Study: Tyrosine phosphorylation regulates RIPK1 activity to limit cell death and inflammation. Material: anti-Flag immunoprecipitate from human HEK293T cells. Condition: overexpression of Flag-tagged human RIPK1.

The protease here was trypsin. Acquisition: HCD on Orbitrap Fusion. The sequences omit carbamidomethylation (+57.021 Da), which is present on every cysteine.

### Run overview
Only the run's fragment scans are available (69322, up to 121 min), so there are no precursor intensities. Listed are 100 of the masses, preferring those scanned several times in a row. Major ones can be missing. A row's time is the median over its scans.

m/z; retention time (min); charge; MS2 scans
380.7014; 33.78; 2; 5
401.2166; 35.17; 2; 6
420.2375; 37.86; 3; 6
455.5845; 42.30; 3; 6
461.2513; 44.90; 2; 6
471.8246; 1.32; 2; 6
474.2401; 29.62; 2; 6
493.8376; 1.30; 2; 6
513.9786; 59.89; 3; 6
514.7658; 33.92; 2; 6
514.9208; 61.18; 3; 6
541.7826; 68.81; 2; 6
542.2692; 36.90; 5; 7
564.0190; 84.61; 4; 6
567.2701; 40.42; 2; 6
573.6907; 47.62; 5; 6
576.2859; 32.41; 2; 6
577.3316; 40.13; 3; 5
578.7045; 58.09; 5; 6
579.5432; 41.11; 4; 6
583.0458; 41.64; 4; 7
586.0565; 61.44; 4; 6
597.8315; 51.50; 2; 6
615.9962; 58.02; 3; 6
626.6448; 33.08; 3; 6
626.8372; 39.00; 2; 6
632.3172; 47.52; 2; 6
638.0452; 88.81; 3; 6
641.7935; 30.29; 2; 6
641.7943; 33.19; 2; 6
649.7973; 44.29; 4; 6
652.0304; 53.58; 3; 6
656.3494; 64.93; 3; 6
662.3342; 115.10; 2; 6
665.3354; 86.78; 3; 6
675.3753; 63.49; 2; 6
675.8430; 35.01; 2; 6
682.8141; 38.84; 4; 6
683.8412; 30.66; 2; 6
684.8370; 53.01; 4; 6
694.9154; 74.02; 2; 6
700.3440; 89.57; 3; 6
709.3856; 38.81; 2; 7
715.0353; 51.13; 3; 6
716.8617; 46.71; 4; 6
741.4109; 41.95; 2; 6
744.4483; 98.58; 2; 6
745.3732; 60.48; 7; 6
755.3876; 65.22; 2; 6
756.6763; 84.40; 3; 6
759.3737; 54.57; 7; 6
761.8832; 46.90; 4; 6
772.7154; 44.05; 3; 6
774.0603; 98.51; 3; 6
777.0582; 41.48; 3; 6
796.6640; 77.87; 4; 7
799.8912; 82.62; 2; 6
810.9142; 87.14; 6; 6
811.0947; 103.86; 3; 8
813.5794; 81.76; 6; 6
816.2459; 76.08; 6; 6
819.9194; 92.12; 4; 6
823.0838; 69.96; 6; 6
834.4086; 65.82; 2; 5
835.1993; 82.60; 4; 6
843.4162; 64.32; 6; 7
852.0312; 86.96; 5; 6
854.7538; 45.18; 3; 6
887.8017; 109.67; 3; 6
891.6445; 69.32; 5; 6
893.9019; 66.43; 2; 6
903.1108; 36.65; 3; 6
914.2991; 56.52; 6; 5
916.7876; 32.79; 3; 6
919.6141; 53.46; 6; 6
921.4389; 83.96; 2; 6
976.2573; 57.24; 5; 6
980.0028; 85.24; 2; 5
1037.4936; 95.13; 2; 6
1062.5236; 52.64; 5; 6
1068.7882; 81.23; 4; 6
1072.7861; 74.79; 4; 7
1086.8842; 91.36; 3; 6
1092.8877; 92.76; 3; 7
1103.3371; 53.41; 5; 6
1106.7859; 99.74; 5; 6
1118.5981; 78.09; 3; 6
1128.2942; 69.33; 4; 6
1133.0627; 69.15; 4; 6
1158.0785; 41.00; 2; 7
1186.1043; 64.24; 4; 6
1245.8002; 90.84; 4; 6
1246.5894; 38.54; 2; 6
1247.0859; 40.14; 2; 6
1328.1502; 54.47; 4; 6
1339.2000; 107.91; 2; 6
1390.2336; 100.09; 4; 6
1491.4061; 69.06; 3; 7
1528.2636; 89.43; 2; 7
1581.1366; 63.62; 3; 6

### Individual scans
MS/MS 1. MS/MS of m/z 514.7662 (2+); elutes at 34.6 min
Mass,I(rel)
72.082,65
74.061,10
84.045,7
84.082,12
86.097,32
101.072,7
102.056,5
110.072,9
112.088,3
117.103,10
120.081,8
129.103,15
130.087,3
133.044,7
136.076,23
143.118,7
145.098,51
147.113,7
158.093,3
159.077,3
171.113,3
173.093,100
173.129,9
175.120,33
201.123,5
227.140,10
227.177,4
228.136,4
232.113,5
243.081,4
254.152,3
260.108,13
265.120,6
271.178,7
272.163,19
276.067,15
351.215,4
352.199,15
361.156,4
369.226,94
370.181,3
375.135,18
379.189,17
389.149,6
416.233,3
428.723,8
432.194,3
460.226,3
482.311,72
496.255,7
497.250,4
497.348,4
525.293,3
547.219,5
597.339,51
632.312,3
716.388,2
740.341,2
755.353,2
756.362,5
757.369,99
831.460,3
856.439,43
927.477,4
Fragment assignments:
y(1)	175.120
y(3)	369.226
y(4)	482.311
y(5)	597.339
y(6)++	379.189
y(7)	856.439
y(7)++	428.723
y(8)	927.477
b(2)	173.093
b(3)	272.163
b(4)	432.194
b(5)	547.219
y(1)-NH3	158.093
y(3)-H2O	351.215
y(3)-NH3	352.199
y(6)-NH3	740.341
y(6)-H2O++	370.181
b(3)-H2O	254.152
a(1)	74.061
a(2)	145.098
int(AV-CO)	143.118
int(AV)	171.113
int(VC-CO)	232.113
int(VC)	260.108
int(CD)	276.067
int(VCD)	375.135
int(CDI)	389.149
imm. V	72.082
imm. L/I	86.097
imm. R-NH3	112.088
imm. C(cam)	133.044
Likeliest peptide: TAVCDIPPR
Estimated probability: 99%
Protein: Tubulin beta chain (TUBB, P07437) (or a close relative)

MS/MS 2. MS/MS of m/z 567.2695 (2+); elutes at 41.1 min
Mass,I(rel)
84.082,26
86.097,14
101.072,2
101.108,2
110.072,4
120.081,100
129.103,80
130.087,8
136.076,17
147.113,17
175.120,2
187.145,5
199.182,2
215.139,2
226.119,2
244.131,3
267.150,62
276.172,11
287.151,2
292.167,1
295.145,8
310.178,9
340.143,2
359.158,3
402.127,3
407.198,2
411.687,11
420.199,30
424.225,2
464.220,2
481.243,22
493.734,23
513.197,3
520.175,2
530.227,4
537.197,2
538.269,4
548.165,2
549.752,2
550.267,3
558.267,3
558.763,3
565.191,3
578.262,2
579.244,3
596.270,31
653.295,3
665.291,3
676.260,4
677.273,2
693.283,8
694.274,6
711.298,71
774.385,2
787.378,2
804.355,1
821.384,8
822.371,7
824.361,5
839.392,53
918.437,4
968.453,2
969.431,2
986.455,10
Fragment assignments:
y(1)	147.113
y(2)	310.178
y(3)	424.225
y(4)	481.243
y(5)	596.270
y(6)	711.298
y(7)	839.392
y(7)++	420.199
y(8)	986.455
y(8)++	493.734
b(2)	295.145
b(4)	538.269
b(5)	653.295
b(7)	824.361
y(1)-H2O	129.103
y(1)-NH3	130.087
y(2)-H2O	292.167
y(3)-NH3	407.198
y(4)-NH3	464.220
y(5)-H2O	578.262
y(5)-NH3	579.244
y(6)-NH3	694.274
y(7)-H2O	821.384
y(7)-NH3	822.371
y(7)-NH3++	411.687
y(8)-H2O	968.453
y(8)-NH3	969.431
a(2)	267.150
p-H2O++	558.267
int(KD)	244.131
int(FK)	276.172
int(KDD)	359.158
int(DDGN)	402.127
imm. K-NH3	84.082
imm. K	101.108
imm. F	120.081
imm. Y	136.076
Likeliest peptide: FFKDDGNYK
Estimated probability: 99%
Protein: Green fluorescent protein (GFP, P42212, Aequorea victoria)

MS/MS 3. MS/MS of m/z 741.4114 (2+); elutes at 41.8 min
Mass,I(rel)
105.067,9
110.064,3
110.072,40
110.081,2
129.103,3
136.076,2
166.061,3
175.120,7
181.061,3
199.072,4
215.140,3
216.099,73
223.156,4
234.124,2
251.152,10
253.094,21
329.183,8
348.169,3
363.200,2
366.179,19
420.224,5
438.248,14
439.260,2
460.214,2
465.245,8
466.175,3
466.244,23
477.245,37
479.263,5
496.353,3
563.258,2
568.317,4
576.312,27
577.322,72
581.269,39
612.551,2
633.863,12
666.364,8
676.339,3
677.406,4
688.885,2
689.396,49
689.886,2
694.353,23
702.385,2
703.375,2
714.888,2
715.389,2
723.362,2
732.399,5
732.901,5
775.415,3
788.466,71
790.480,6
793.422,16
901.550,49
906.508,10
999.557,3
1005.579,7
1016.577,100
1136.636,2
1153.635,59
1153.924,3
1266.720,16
Fragment assignments:
y(1)	175.120
y(3)	363.200
y(4)	420.224
y(5)	477.245
y(6)	576.312
y(7)	689.396
y(8)	788.466
y(9)	901.550
y(10)	1016.577
y(11)	1153.635
y(11)++	577.322
y(12)	1266.720
y(12)++	633.863
b(2)	216.099
b(3)	329.183
b(4)	466.244
b(5)	581.269
b(6)	694.353
b(7)	793.422
b(8)	906.508
b(9)	1005.579
y(5)-NH3	460.214
y(10)-NH3	999.557
y(11)-H2O++	568.317
y(13)-H2O++	688.885
b(2)-NH3	199.072
b(5)-H2O	563.258
b(6)-H2O	676.339
b(7)-H2O	775.415
a(4)	438.248
a(6)	666.364
p-H2O++	732.399
p-NH3++	732.901
int(IH-CO)	223.156
int(IH)	251.152
int(HD)	253.094
int(IHD)	366.179
int(HDIV)	465.245
int(IHDI)	479.263
imm. H	110.072
Likeliest peptide: SQIHDIVLVGGSTR
Estimated probability: 99%
Protein: Heat shock cognate 71 kDa protein (HSPA8, P11142)

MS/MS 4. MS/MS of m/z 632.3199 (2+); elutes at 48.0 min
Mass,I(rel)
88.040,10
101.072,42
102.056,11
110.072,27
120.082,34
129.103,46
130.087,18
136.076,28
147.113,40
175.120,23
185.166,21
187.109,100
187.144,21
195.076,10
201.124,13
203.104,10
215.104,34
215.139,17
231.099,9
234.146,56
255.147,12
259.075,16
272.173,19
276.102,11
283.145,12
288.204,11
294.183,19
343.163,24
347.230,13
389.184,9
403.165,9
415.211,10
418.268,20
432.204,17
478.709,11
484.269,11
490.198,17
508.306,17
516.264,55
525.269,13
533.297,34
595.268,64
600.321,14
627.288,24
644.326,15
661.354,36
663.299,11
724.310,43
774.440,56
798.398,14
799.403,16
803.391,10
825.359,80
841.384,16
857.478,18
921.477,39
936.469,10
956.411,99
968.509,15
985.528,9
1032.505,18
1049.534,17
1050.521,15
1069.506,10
Fragment assignments:
y(1)	147.113
y(2)	234.146
y(3)	347.230
y(4)	418.268
y(5)	533.297
y(6)	661.354
y(7)	774.440
y(8)	921.477
y(9)	1049.534
y(9)++	525.269
b(2)	215.104
b(3)	343.163
b(4)	490.198
y(1)-H2O	129.103
y(1)-NH3	130.087
y(5)-NH3	516.264
y(6)-NH3	644.326
y(8)-CH4SO	857.478
y(9)-NH3	1032.505
a(1)	88.040
a(2)	187.109
p-CH4SO++	600.321
int(QM[Oxidation]L)	389.184
imm. Q	101.072
Likeliest peptide: DVQM[Oxidation]LQDAISK
Estimated probability: 99%
Protein: Hsp90 co-chaperone Cdc37 (CDC37, Q16543)
Probable co-eluting peptide: SGNRPDVDDITEYCPR/3 at m/z 631.95, with y(1) 175.120, y(2) 272.173, y(3) 432.204, y(4) 595.268, b(6) 627.288, y(5) 724.310, y(6) 825.359, b(8) 841.384, b(9) 956.411

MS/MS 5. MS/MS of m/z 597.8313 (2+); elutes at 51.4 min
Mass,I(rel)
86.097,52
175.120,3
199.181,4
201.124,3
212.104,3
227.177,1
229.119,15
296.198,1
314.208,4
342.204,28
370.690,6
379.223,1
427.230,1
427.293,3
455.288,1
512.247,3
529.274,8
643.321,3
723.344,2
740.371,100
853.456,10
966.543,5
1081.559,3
Fragment assignments:
y(1)	175.120
y(4)	529.274
y(5)	643.321
y(6)	740.371
y(6)++	370.690
y(7)	853.456
y(7)++	427.230
y(8)	966.543
y(9)	1081.559
b(2)	229.119
b(3)	342.204
b(4)	455.288
y(4)-NH3	512.247
y(6)-NH3	723.344
a(2)	201.124
a(3)	314.208
a(4)	427.293
int(II-CO)	199.181
int(PN)	212.104
int(II)	227.177
imm. L/I	86.097
Likeliest peptide: IDIIPNPQER
Estimated probability: 99%
Protein: Heat shock protein HSP 90-beta (HSP90AB1, P08238) (or a close relative)

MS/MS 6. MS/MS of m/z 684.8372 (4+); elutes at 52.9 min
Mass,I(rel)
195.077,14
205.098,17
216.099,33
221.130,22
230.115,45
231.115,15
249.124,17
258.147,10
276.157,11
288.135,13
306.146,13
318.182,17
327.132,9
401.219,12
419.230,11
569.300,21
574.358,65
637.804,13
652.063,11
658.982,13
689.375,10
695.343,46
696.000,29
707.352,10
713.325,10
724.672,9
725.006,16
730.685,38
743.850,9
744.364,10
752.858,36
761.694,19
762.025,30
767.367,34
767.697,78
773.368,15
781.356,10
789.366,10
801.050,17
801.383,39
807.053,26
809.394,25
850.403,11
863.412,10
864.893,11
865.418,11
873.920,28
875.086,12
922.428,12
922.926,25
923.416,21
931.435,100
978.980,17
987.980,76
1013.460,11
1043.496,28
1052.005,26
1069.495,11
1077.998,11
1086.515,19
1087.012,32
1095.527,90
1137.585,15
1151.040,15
Fragment assignments:
y(2)	276.157
y(5)	574.358
y(9)	1137.585
y(9)++	569.300
y(11)++	695.343
y(12)++	752.858
y(13)++	809.394
y(14)++	873.920
y(15)++	931.435
y(16)++	987.980
y(16)+++	658.982
y(17)++	1052.005
y(18)++	1095.527
y(18)+++	730.685
y(19)+++	773.368
y(20)+++	807.053
y(22)+++	875.086
b(3)	318.182
b(4)	419.230
y(2)-H2O	258.147
y(12)-H2O++	743.850
y(15)-H2O++	922.428
y(15)-NH3++	922.926
y(16)-H2O++	978.980
y(17)-NH3++	1043.496
y(18)-H2O++	1086.515
y(18)-NH3++	1087.012
y(19)-NH3++	1151.040
b(4)-H2O	401.219
b(7)-H2O	744.364
int(GF)	205.098
int(QS)	216.099
int(FT-CO)	221.130
int(TQ)	230.115
int(FT-H2O)	231.115
int(FT)	249.124
int(GFT-H2O)	288.135
int(GFT)	306.146
Likeliest peptide: LGFTQSQIDEIDHDYERDGLKEK
Estimated probability: 99%
Protein: Receptor-interacting serine/threonine-protein kinase 1 (RIPK1, Q13546)

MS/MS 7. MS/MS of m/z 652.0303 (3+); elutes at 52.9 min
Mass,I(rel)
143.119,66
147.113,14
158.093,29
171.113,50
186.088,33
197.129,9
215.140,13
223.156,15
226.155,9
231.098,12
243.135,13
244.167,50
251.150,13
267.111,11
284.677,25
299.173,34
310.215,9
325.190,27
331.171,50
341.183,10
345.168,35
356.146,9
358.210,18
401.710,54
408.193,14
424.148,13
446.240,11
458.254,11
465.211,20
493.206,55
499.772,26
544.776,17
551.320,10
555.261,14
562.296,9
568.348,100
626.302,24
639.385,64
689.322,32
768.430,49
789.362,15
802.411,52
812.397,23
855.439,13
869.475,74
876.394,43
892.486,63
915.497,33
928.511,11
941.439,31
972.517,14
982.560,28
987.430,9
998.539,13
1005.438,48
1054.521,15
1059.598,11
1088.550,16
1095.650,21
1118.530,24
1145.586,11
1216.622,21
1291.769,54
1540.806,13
Fragment assignments:
y(1)	147.113
y(2)	244.167
y(3)	358.210
y(5)	568.348
y(5)++	284.677
y(6)	639.385
y(7)	768.430
y(8)	869.475
y(9)	982.560
y(10)	1095.650
y(12)	1291.769
y(16)++	892.486
b(2)	171.113
b(9)	972.517
y(2)-H2O	226.155
y(3)-NH3	341.183
y(5)-NH3	551.320
a(2)	143.119
int(PV)	197.129
int(LT)	215.140
int(TE)	231.098
int(EH)	267.111
int(PVL)	310.215
int(PLN)	325.190
int(PEE)	356.146
int(PEEH)	493.206
Likeliest peptide: VAPEEHPVLLTEAPLNPK
Estimated probability: 95%
Protein: Actin, cytoplasmic 2 (ACTG1, P63261) (or a close relative)
Probable co-eluting peptide: NALESYAFNM[Oxidation]K/2 at m/z 652.31, with b(2) 186.088, b(3) 299.173, y(3) 408.193, y(4) 555.261, y(5) 626.302, y(6) 789.362, y(7) 876.394, y(8) 1005.438, y(9) 1118.530

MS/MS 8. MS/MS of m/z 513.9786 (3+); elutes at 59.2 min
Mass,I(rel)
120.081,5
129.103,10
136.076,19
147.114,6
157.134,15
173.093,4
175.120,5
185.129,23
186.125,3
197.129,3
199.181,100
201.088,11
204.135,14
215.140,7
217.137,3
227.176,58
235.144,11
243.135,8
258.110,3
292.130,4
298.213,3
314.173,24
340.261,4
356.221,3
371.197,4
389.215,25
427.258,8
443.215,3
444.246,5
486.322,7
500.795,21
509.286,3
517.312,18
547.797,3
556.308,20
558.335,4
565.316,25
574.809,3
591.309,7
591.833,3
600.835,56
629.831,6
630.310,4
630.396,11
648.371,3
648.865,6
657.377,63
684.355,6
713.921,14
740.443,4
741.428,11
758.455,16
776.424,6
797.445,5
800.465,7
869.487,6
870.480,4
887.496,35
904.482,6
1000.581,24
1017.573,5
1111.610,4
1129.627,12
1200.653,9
Fragment assignments:
y(1)	147.114
y(2)	204.135
y(4)	389.215
y(5)	517.312
y(6)	630.396
y(7)	758.455
y(8)	887.496
y(9)	1000.581
y(9)++	500.795
y(10)	1129.627
y(10)++	565.316
y(11)	1200.653
y(11)++	600.835
y(12)++	657.377
y(13)++	713.921
b(2)	227.176
b(3)	340.261
y(1)-H2O	129.103
y(2)-H2O	186.125
y(7)-NH3	741.428
y(8)-H2O	869.487
y(8)-NH3	870.480
y(10)-H2O	1111.610
y(10)-H2O++	556.308
y(11)-H2O++	591.833
y(12)-H2O++	648.371
y(12)-NH3++	648.865
a(2)	199.181
int(LA-CO)	157.134
int(AE-CO)	173.093
int(LA)	185.129
int(AE)	201.088
int(EL-CO)	215.140
int(EL)	243.135
int(EQ)	258.110
int(LLA)	298.213
int(LAE)	314.173
int(LLAE)	427.258
int(AELE)	443.215
Likeliest peptide: ILLAELEQLKGQGK
Estimated probability: 99%
Protein: Vimentin (VIM, P08670)

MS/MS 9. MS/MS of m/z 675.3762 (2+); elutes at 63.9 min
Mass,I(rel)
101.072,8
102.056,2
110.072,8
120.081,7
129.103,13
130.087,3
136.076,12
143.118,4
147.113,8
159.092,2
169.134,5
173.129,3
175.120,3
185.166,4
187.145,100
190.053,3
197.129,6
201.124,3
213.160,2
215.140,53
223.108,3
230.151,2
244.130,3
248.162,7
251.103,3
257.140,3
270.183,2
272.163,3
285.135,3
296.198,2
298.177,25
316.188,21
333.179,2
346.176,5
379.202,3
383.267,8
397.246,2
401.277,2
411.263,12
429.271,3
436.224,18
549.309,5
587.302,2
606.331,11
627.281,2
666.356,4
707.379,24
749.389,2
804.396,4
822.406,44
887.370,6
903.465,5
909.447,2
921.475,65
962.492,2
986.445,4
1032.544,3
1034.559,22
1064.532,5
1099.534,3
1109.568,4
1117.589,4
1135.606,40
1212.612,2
Fragment assignments:
y(1)	147.113
y(2)	248.162
y(3)	379.202
y(4)	436.224
y(5)	549.309
y(6)	606.331
y(7)	707.379
y(8)	822.406
y(9)	921.475
y(10)	1034.559
y(11)	1135.606
b(2)	215.140
b(3)	316.188
b(4)	429.271
y(1)-H2O	129.103
y(1)-NH3	130.087
y(2)-H2O	230.151
y(8)-H2O	804.396
y(9)-H2O	903.465
y(11)-H2O	1117.589
b(2)-H2O	197.129
b(3)-H2O	298.177
b(4)-H2O	411.263
a(2)	187.145
a(4)	401.277
int(IV-CO)	185.166
int(IV)	213.160
int(TGI)	272.163
Likeliest peptide: TLTIVDTGIGMTK
Estimated probability: 50%
Close rivals: TLTLVDTGIGMTK 50%
Protein: Heat shock protein HSP 90-alpha (HSP90AA1, P07900) (or a close relative)

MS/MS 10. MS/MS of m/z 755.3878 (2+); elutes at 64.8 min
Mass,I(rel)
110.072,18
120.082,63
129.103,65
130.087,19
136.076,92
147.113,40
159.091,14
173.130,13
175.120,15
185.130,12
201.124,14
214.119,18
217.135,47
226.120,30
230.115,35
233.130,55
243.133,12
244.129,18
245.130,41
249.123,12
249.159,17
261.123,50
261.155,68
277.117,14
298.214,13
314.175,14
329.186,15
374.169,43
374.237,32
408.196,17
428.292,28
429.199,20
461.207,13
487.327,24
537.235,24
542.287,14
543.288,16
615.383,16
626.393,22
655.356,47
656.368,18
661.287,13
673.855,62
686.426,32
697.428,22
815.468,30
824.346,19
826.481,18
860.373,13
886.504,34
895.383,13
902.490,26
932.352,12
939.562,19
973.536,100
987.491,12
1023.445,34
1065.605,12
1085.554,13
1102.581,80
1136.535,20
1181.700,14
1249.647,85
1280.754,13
Fragment assignments:
y(1)	147.113
y(2)	261.155
y(3)	374.237
y(4)	487.327
y(5)	615.383
y(6)	686.426
y(7)	815.468
y(8)	886.504
y(9)	973.536
y(10)	1102.581
y(11)	1249.647
y(12)++	673.855
b(2)	261.123
b(3)	408.196
b(4)	537.235
b(7)	824.346
b(8)	895.383
b(9)	1023.445
b(10)	1136.535
y(1)-H2O	129.103
y(1)-NH3	130.087
y(2)-NH3	244.129
y(10)-NH3	1085.554
a(2)	233.130
int(PF-CO)	217.135
int(PF)	245.130
int(FE-CO)	249.123
int(FE)	277.117
int(PFES)	461.207
int(PFESAE)	661.287
imm. F	120.082
imm. Y	136.076
Likeliest peptide: YPFESAEAQLLNK
Estimated probability: 99%
Protein: Ribonucleoside-diphosphate reductase large subunit (RRM1, P23921)

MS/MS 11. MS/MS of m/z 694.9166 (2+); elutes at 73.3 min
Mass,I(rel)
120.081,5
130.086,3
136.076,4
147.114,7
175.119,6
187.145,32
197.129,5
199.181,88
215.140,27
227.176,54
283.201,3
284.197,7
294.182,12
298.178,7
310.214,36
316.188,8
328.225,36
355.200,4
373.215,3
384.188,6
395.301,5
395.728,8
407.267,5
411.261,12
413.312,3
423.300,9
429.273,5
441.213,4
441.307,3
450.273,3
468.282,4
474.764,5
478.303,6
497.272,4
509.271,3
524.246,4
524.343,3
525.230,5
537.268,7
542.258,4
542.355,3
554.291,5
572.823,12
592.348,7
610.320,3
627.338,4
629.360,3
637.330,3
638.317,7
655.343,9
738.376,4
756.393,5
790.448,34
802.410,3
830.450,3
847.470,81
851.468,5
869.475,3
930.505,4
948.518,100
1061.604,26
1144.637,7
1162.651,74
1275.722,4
Fragment assignments:
y(1)	147.114
y(2)	294.182
y(3)	407.267
y(4)	478.303
y(5)	592.348
y(7)	790.448
y(7)++	395.728
y(8)	847.470
y(9)	948.518
y(9)++	474.764
y(10)	1061.604
y(11)	1162.651
b(2)	227.176
b(3)	328.225
b(4)	441.307
b(5)	542.355
y(1)-NH3	130.086
y(8)-NH3	830.450
y(9)-H2O	930.505
y(11)-H2O	1144.637
y(11)-H2O++	572.823
y(12)-H2O++	629.360
b(3)-H2O	310.214
b(4)-H2O	423.300
b(5)-H2O	524.343
a(2)	199.181
a(4)	413.312
int(IT-CO)	187.145
int(IT-H2O)	197.129
int(IT)	215.140
int(TLT-H2O)	298.178
int(TLT)	316.188
int(PTNA)	384.188
int(ITLT)	429.273
int(PTNAI)	497.272
imm. F	120.081
Likeliest peptide: IITLTGPTNAIFK
Estimated probability: 99%
Protein: Poly(rC)-binding protein 1 (PCBP1, Q15365)

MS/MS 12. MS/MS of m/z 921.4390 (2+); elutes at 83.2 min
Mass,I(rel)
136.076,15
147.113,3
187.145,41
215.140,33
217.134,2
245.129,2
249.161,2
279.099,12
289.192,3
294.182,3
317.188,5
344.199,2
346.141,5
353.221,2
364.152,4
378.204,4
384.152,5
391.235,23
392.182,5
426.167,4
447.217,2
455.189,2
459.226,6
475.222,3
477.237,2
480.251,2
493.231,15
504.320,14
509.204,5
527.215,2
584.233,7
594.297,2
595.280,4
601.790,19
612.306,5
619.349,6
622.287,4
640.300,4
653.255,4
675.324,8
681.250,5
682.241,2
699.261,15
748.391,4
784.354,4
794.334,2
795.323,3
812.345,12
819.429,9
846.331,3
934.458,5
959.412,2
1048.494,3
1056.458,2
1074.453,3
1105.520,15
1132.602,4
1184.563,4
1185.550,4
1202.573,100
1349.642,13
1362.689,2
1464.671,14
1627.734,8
Fragment assignments:
y(1)	147.113
y(2)	294.182
y(3)	391.235
y(4)	504.320
y(5)	619.349
y(6)	748.391
y(7)	819.429
y(8)	934.458
y(9)	1048.494
y(10)	1105.520
y(11)	1202.573
y(11)++	601.790
y(12)	1349.642
y(12)++	675.324
y(13)	1464.671
y(14)	1627.734
b(2)	215.140
b(3)	378.204
b(4)	493.231
b(5)	640.300
y(11)-H2O	1184.563
y(11)-NH3	1185.550
b(4)-H2O	475.222
b(5)-H2O	622.287
a(2)	187.145
a(5)	612.306
int(FP-CO)	217.134
int(FP)	245.129
int(YD)	279.099
int(PGND)	384.152
int(LYD)	392.182
int(YDF)	426.167
int(PGNDA)	455.189
int(PGNDAE)	584.233
imm. Y	136.076
Likeliest peptide: TLYDFPGNDAEDLPFK
Estimated probability: 99%
Protein: Crk-like protein (CRKL, P46109)

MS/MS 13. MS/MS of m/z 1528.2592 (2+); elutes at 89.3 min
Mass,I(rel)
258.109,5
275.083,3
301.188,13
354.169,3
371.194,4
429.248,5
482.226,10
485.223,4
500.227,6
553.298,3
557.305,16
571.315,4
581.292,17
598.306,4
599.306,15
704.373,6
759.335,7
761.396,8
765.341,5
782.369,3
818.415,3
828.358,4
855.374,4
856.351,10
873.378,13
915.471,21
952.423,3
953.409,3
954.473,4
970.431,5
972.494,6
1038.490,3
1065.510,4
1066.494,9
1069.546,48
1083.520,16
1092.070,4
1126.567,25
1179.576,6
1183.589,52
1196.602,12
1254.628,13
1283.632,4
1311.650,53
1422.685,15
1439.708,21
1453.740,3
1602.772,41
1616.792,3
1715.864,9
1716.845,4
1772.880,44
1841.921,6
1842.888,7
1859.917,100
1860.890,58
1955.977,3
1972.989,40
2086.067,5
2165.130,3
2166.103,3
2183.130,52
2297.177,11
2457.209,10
Fragment assignments:
y(3)	301.188
y(4)	429.248
y(6)	557.305
y(7)	704.373
y(8)	761.396
y(9)	818.415
y(10)	915.471
y(11)	972.494
y(12)	1069.546
y(13)	1126.567
y(14)	1183.589
y(15)	1254.628
y(16)	1311.650
y(17)	1439.708
y(18)	1602.772
y(19)	1715.864
y(20)	1772.880
y(21)	1859.917
y(22)	1972.989
y(23)	2086.067
y(24)	2183.130
y(24)++	1092.070
y(25)	2297.177
y(26)	2457.209
b(5)	599.306
b(6)	759.335
b(7)	873.378
b(8)	970.431
b(9)	1083.520
b(10)	1196.602
b(11)	1283.632
b(13)	1453.740
b(14)	1616.792
y(17)-NH3	1422.685
y(21)-NH3	1842.888
y(22)-NH3	1955.977
y(24)-H2O	2165.130
y(24)-NH3	2166.103
b(3)-H2O	354.169
b(4)-H2O	482.226
b(5)-H2O	581.292
b(7)-H2O	855.374
b(7)-NH3	856.351
b(8)-H2O	952.423
b(8)-NH3	953.409
b(9)-H2O	1065.510
b(9)-NH3	1066.494
b(10)-NH3	1179.576
a(5)	571.315
int(EQ)	258.109
int(CN)	275.083
int(LEQ)	371.194
int(CNPI)	485.223
Likeliest peptide: ELEQVCNPIISGLYQGAGGPGPGGFGAQGPK
Estimated probability: 99%
Protein: Heat shock 70 kDa protein 1A (HSPA1A, P0DMV8)

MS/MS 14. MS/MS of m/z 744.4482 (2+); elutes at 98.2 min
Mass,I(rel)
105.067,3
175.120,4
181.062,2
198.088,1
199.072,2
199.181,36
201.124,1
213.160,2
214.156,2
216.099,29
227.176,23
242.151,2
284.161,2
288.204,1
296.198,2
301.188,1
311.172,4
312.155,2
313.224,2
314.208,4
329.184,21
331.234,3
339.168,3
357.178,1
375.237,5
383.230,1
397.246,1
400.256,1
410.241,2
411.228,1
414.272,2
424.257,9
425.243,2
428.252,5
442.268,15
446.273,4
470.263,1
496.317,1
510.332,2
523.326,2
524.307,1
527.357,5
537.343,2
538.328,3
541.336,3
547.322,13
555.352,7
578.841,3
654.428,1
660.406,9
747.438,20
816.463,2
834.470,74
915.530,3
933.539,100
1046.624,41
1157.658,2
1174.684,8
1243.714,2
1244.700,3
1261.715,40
Fragment assignments:
y(1)	175.120
y(2)	288.204
y(3)	375.237
y(4)	446.273
y(5)	547.322
y(6)	660.406
y(7)	747.438
y(8)	834.470
y(9)	933.539
y(10)	1046.624
y(11)	1174.684
y(12)	1261.715
b(2)	227.176
b(3)	314.208
b(4)	442.268
b(5)	555.352
y(8)-H2O	816.463
y(9)-H2O	915.530
y(11)-NH3	1157.658
y(11)-H2O++	578.841
y(12)-H2O	1243.714
b(3)-H2O	296.198
b(4)-H2O	424.257
b(4)-NH3	425.243
b(5)-H2O	537.343
b(5)-NH3	538.328
a(2)	199.181
a(4)	414.272
a(5)	527.357
int(SQ-H2O)	198.088
int(IS)	201.124
int(IV)	213.160
int(QI-CO)	214.156
int(SQ)	216.099
int(QI)	242.151
int(ISQ-H2O)	311.172
int(ISQ)	329.184
int(SQIV)	428.252
Likeliest peptide: LISQIVSSITASLR
Estimated probability: 99%
Protein: Tubulin alpha-1B chain (TUBA1B, P68363) (or a close relative)

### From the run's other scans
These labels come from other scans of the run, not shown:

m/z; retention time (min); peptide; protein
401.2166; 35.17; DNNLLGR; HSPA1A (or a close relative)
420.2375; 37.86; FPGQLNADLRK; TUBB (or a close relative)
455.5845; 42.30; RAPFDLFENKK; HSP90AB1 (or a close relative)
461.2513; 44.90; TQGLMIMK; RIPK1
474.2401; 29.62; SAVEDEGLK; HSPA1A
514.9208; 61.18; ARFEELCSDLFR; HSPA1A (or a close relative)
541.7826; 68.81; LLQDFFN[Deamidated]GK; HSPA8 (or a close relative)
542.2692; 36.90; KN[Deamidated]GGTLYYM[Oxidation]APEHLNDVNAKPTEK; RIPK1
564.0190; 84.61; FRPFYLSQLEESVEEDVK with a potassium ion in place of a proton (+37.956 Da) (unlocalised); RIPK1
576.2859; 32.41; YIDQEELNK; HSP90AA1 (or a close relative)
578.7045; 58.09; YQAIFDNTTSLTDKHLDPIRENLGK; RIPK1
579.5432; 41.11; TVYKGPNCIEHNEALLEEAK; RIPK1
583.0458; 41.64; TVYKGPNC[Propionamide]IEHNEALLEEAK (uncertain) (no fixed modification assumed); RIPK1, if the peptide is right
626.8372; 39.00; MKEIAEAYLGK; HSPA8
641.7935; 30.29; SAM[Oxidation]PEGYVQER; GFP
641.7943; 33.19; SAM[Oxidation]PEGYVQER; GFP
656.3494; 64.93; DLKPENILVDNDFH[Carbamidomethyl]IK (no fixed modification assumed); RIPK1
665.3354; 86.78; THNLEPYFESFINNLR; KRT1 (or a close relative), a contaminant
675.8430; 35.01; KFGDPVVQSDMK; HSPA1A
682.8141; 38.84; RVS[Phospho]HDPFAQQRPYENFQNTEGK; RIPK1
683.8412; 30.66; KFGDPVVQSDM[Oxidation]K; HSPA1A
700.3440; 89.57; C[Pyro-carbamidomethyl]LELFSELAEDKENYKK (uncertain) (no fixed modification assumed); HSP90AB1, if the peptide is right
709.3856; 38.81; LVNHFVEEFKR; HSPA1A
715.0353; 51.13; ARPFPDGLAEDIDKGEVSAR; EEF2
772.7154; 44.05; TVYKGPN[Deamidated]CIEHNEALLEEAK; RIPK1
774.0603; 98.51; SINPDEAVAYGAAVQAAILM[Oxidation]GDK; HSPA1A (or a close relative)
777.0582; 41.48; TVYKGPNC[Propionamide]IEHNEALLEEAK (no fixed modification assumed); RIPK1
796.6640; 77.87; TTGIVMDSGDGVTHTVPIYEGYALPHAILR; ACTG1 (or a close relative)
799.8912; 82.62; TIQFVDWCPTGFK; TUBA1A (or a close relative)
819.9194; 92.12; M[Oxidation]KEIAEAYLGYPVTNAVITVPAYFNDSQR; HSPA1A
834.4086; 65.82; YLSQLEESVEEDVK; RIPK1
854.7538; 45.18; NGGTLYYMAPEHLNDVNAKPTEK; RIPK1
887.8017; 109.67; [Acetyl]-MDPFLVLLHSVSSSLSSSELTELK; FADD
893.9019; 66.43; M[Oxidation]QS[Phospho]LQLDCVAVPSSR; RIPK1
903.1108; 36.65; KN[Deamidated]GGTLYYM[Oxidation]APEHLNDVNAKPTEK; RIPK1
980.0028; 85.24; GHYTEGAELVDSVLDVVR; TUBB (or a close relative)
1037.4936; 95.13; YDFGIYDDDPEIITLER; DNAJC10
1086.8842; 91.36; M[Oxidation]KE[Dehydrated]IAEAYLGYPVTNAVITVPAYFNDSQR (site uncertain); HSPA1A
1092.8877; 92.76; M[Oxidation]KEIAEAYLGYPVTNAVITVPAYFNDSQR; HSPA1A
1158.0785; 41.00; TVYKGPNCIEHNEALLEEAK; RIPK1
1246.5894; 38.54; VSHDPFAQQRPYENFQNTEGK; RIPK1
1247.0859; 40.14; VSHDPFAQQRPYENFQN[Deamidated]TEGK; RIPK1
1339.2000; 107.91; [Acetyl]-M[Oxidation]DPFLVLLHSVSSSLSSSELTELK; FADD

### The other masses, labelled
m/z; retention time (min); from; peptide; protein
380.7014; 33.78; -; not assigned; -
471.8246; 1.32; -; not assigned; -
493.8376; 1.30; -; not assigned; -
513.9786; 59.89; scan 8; ILLAELEQLKGQGK; VIM
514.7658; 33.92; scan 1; TAVCDIPPR; TUBB (or a close relative)
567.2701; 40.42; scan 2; FFKDDGNYK; GFP
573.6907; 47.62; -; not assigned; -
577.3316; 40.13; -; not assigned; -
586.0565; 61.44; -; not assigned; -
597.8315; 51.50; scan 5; IDIIPNPQER; HSP90AB1 (or a close relative)
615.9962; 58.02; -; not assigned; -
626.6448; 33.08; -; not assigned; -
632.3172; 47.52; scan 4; DVQM[Oxidation]LQDAISK; CDC37
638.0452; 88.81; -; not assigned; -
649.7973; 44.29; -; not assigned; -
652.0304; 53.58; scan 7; VAPEEHPVLLTEAPLNPK; ACTG1 (or a close relative)
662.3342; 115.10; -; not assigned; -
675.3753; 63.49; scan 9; TLTIVDTGIGMTK (I or L uncertain); HSP90AA1 (or a close relative)
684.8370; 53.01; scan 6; LGFTQSQIDEIDHDYERDGLKEK; RIPK1
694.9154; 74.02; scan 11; IITLTGPTNAIFK; PCBP1
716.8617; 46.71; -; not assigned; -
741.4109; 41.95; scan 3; SQIHDIVLVGGSTR; HSPA8
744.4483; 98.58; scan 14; LISQIVSSITASLR; TUBA1B (or a close relative)
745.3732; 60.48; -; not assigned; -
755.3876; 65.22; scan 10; YPFESAEAQLLNK; RRM1
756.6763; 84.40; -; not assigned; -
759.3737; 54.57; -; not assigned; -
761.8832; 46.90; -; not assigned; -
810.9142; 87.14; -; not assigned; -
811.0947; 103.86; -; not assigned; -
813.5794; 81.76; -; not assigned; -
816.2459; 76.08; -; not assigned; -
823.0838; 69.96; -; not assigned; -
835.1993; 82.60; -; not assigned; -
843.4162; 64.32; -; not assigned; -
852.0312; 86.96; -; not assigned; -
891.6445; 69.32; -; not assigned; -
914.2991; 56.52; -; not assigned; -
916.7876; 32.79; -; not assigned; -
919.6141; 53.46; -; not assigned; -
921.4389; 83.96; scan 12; TLYDFPGNDAEDLPFK; CRKL
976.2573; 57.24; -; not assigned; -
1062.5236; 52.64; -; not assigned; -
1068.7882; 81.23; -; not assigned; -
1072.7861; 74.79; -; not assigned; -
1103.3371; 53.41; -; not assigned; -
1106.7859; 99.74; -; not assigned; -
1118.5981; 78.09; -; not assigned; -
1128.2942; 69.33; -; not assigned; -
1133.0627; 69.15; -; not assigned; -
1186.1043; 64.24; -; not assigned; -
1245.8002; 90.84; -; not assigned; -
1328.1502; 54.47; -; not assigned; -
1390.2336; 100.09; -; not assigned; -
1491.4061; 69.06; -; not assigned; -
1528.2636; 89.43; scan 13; ELEQVCNPIISGLYQGAGGPGPGGFGAQGPK; HSPA1A
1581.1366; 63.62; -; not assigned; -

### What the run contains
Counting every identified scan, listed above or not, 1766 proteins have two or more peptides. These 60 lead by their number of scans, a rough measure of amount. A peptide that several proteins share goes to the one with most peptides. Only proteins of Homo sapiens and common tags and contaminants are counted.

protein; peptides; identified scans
Receptor-interacting serine/threonine-protein kinase 1 (RIPK1, Q13546); 246; 3398
Heat shock 70 kDa protein 1A (HSPA1A, P0DMV8); 142; 1397
Green fluorescent protein (GFP, P42212, Aequorea victoria); 74; 984
Heat shock cognate 71 kDa protein (HSPA8, P11142); 86; 802
Trypsin (P00761, Sus scrofa), a common contaminant; 40; 624
Tubulin beta chain (TUBB, P07437); 56; 538
Heat shock protein HSP 90-alpha (HSP90AA1, P07900); 99; 533
Actin, cytoplasmic 2 (ACTG1, P63261); 47; 453
Fatty acid synthase (FASN, P49327); 130; 333
Tubulin alpha-1B chain (TUBA1B, P68363) (or a close relative); 42; 327
Keratin, type II cytoskeletal 1 (KRT1, P04264), a common contaminant; 61; 276
Heat shock protein HSP 90-beta (HSP90AB1, P08238); 52; 268
Vimentin (VIM, P08670); 56; 246
FAS-associated death domain protein (FADD, Q13158); 32; 226
Keratin, type I cytoskeletal 10 (KRT10, P13645), a common contaminant; 44; 222
Desmoplakin (DSP, P15924); 119; 186
Multifunctional protein CAD (CAD, P27708); 93; 183
DnaJ homolog subfamily C member 10 (DNAJC10, Q8IXB1); 47; 174
Trifunctional purine biosynthetic protein adenosine-3 (GART, P22102); 58; 163
Keratin, type I cytoskeletal 9 (KRT9, P35527), a common contaminant; 36; 162
Caspase-8 (CASP8, Q14790); 43; 160
Hsp90 co-chaperone Cdc37 (CDC37, Q16543); 31; 145
Ubiquitin carboxyl-terminal hydrolase 24 (USP24, Q9UPU5); 82; 143
CTP synthase 1 (CTPS1, P17812); 44; 142
Keratin, type II cytoskeletal 2 epidermal (KRT2, P35908), a common contaminant; 42; 137
ADP/ATP translocase 2 (SLC25A5, P05141); 36; 136
Elongation factor 2 (EEF2, P13639); 51; 130
Poly(rC)-binding protein 1 (PCBP1, Q15365); 20; 124
Elongation factor 1-alpha 1 (EEF1A1, P68104) (or a close relative); 32; 120
Dynamin-like GTPase OPA1, mitochondrial (OPA1, O60313); 53; 118
Stress-70 protein, mitochondrial (HSPA9, P38646); 36; 116
Crk-like protein (CRKL, P46109); 24; 115
Myosin-9 (MYH9, P35579); 78; 114
Protein RCC2 (RCC2, Q9P258); 31; 114
Importin-5 (IPO5, O00410); 46; 109
Endoplasmic reticulum chaperone BiP (HSPA5, P11021); 36; 106
Heterogeneous nuclear ribonucleoprotein M (HNRNPM, P52272); 40; 102
Ubiquitin-ribosomal protein eL40 fusion protein (UBA52, P62987) (or a close relative); 16; 102
GMP synthase [glutamine-hydrolyzing] (GMPS, P49915); 48; 100
60 kDa heat shock protein, mitochondrial (HSPD1, P10809); 41; 100
Insulin receptor substrate 4 (IRS4, O14654); 47; 99
Protein deacetylase HDAC6 (HDAC6, Q9UBN7); 35; 92
Stalled ribosome sensor GCN1 (GCN1, Q92616); 67; 90
Nuclear pore complex protein Nup155 (NUP155, O75694); 48; 89
Cystathionine beta-synthase (CBS, P35520); 30; 89
Ribonucleoside-diphosphate reductase large subunit (RRM1, P23921); 37; 86
Spectrin alpha chain, non-erythrocytic 1 (SPTAN1, Q13813); 65; 84
Albumin (ALB, P02769, Bos taurus), a common contaminant; 43; 81
Plastin-3 (PLS3, P13797); 37; 81
Far upstream element-binding protein 2 (KHSRP, Q92945); 29; 77
Ubiquitin-like modifier-activating enzyme 1 (UBA1, P22314); 37; 75
Aspartyl aminopeptidase (DNPEP, Q9ULA0); 26; 72
Glutathione reductase, mitochondrial (GSR, P00390); 23; 72
Filamin-A (FLNA, P21333); 52; 71
BAG family molecular chaperone regulator 2 (BAG2, O95816); 13; 69
Unconventional myosin-Ib (MYO1B, O43795); 43; 66
Spectrin beta chain, non-erythrocytic 1 (SPTBN1, Q01082); 50; 64
Tyrosine-protein phosphatase non-receptor type 11 (PTPN11, Q06124); 30; 62
Poly(rC)-binding protein 2 (PCBP2, Q15366); 15; 62
Tyrosine-protein kinase CSK (CSK, P41240); 26; 59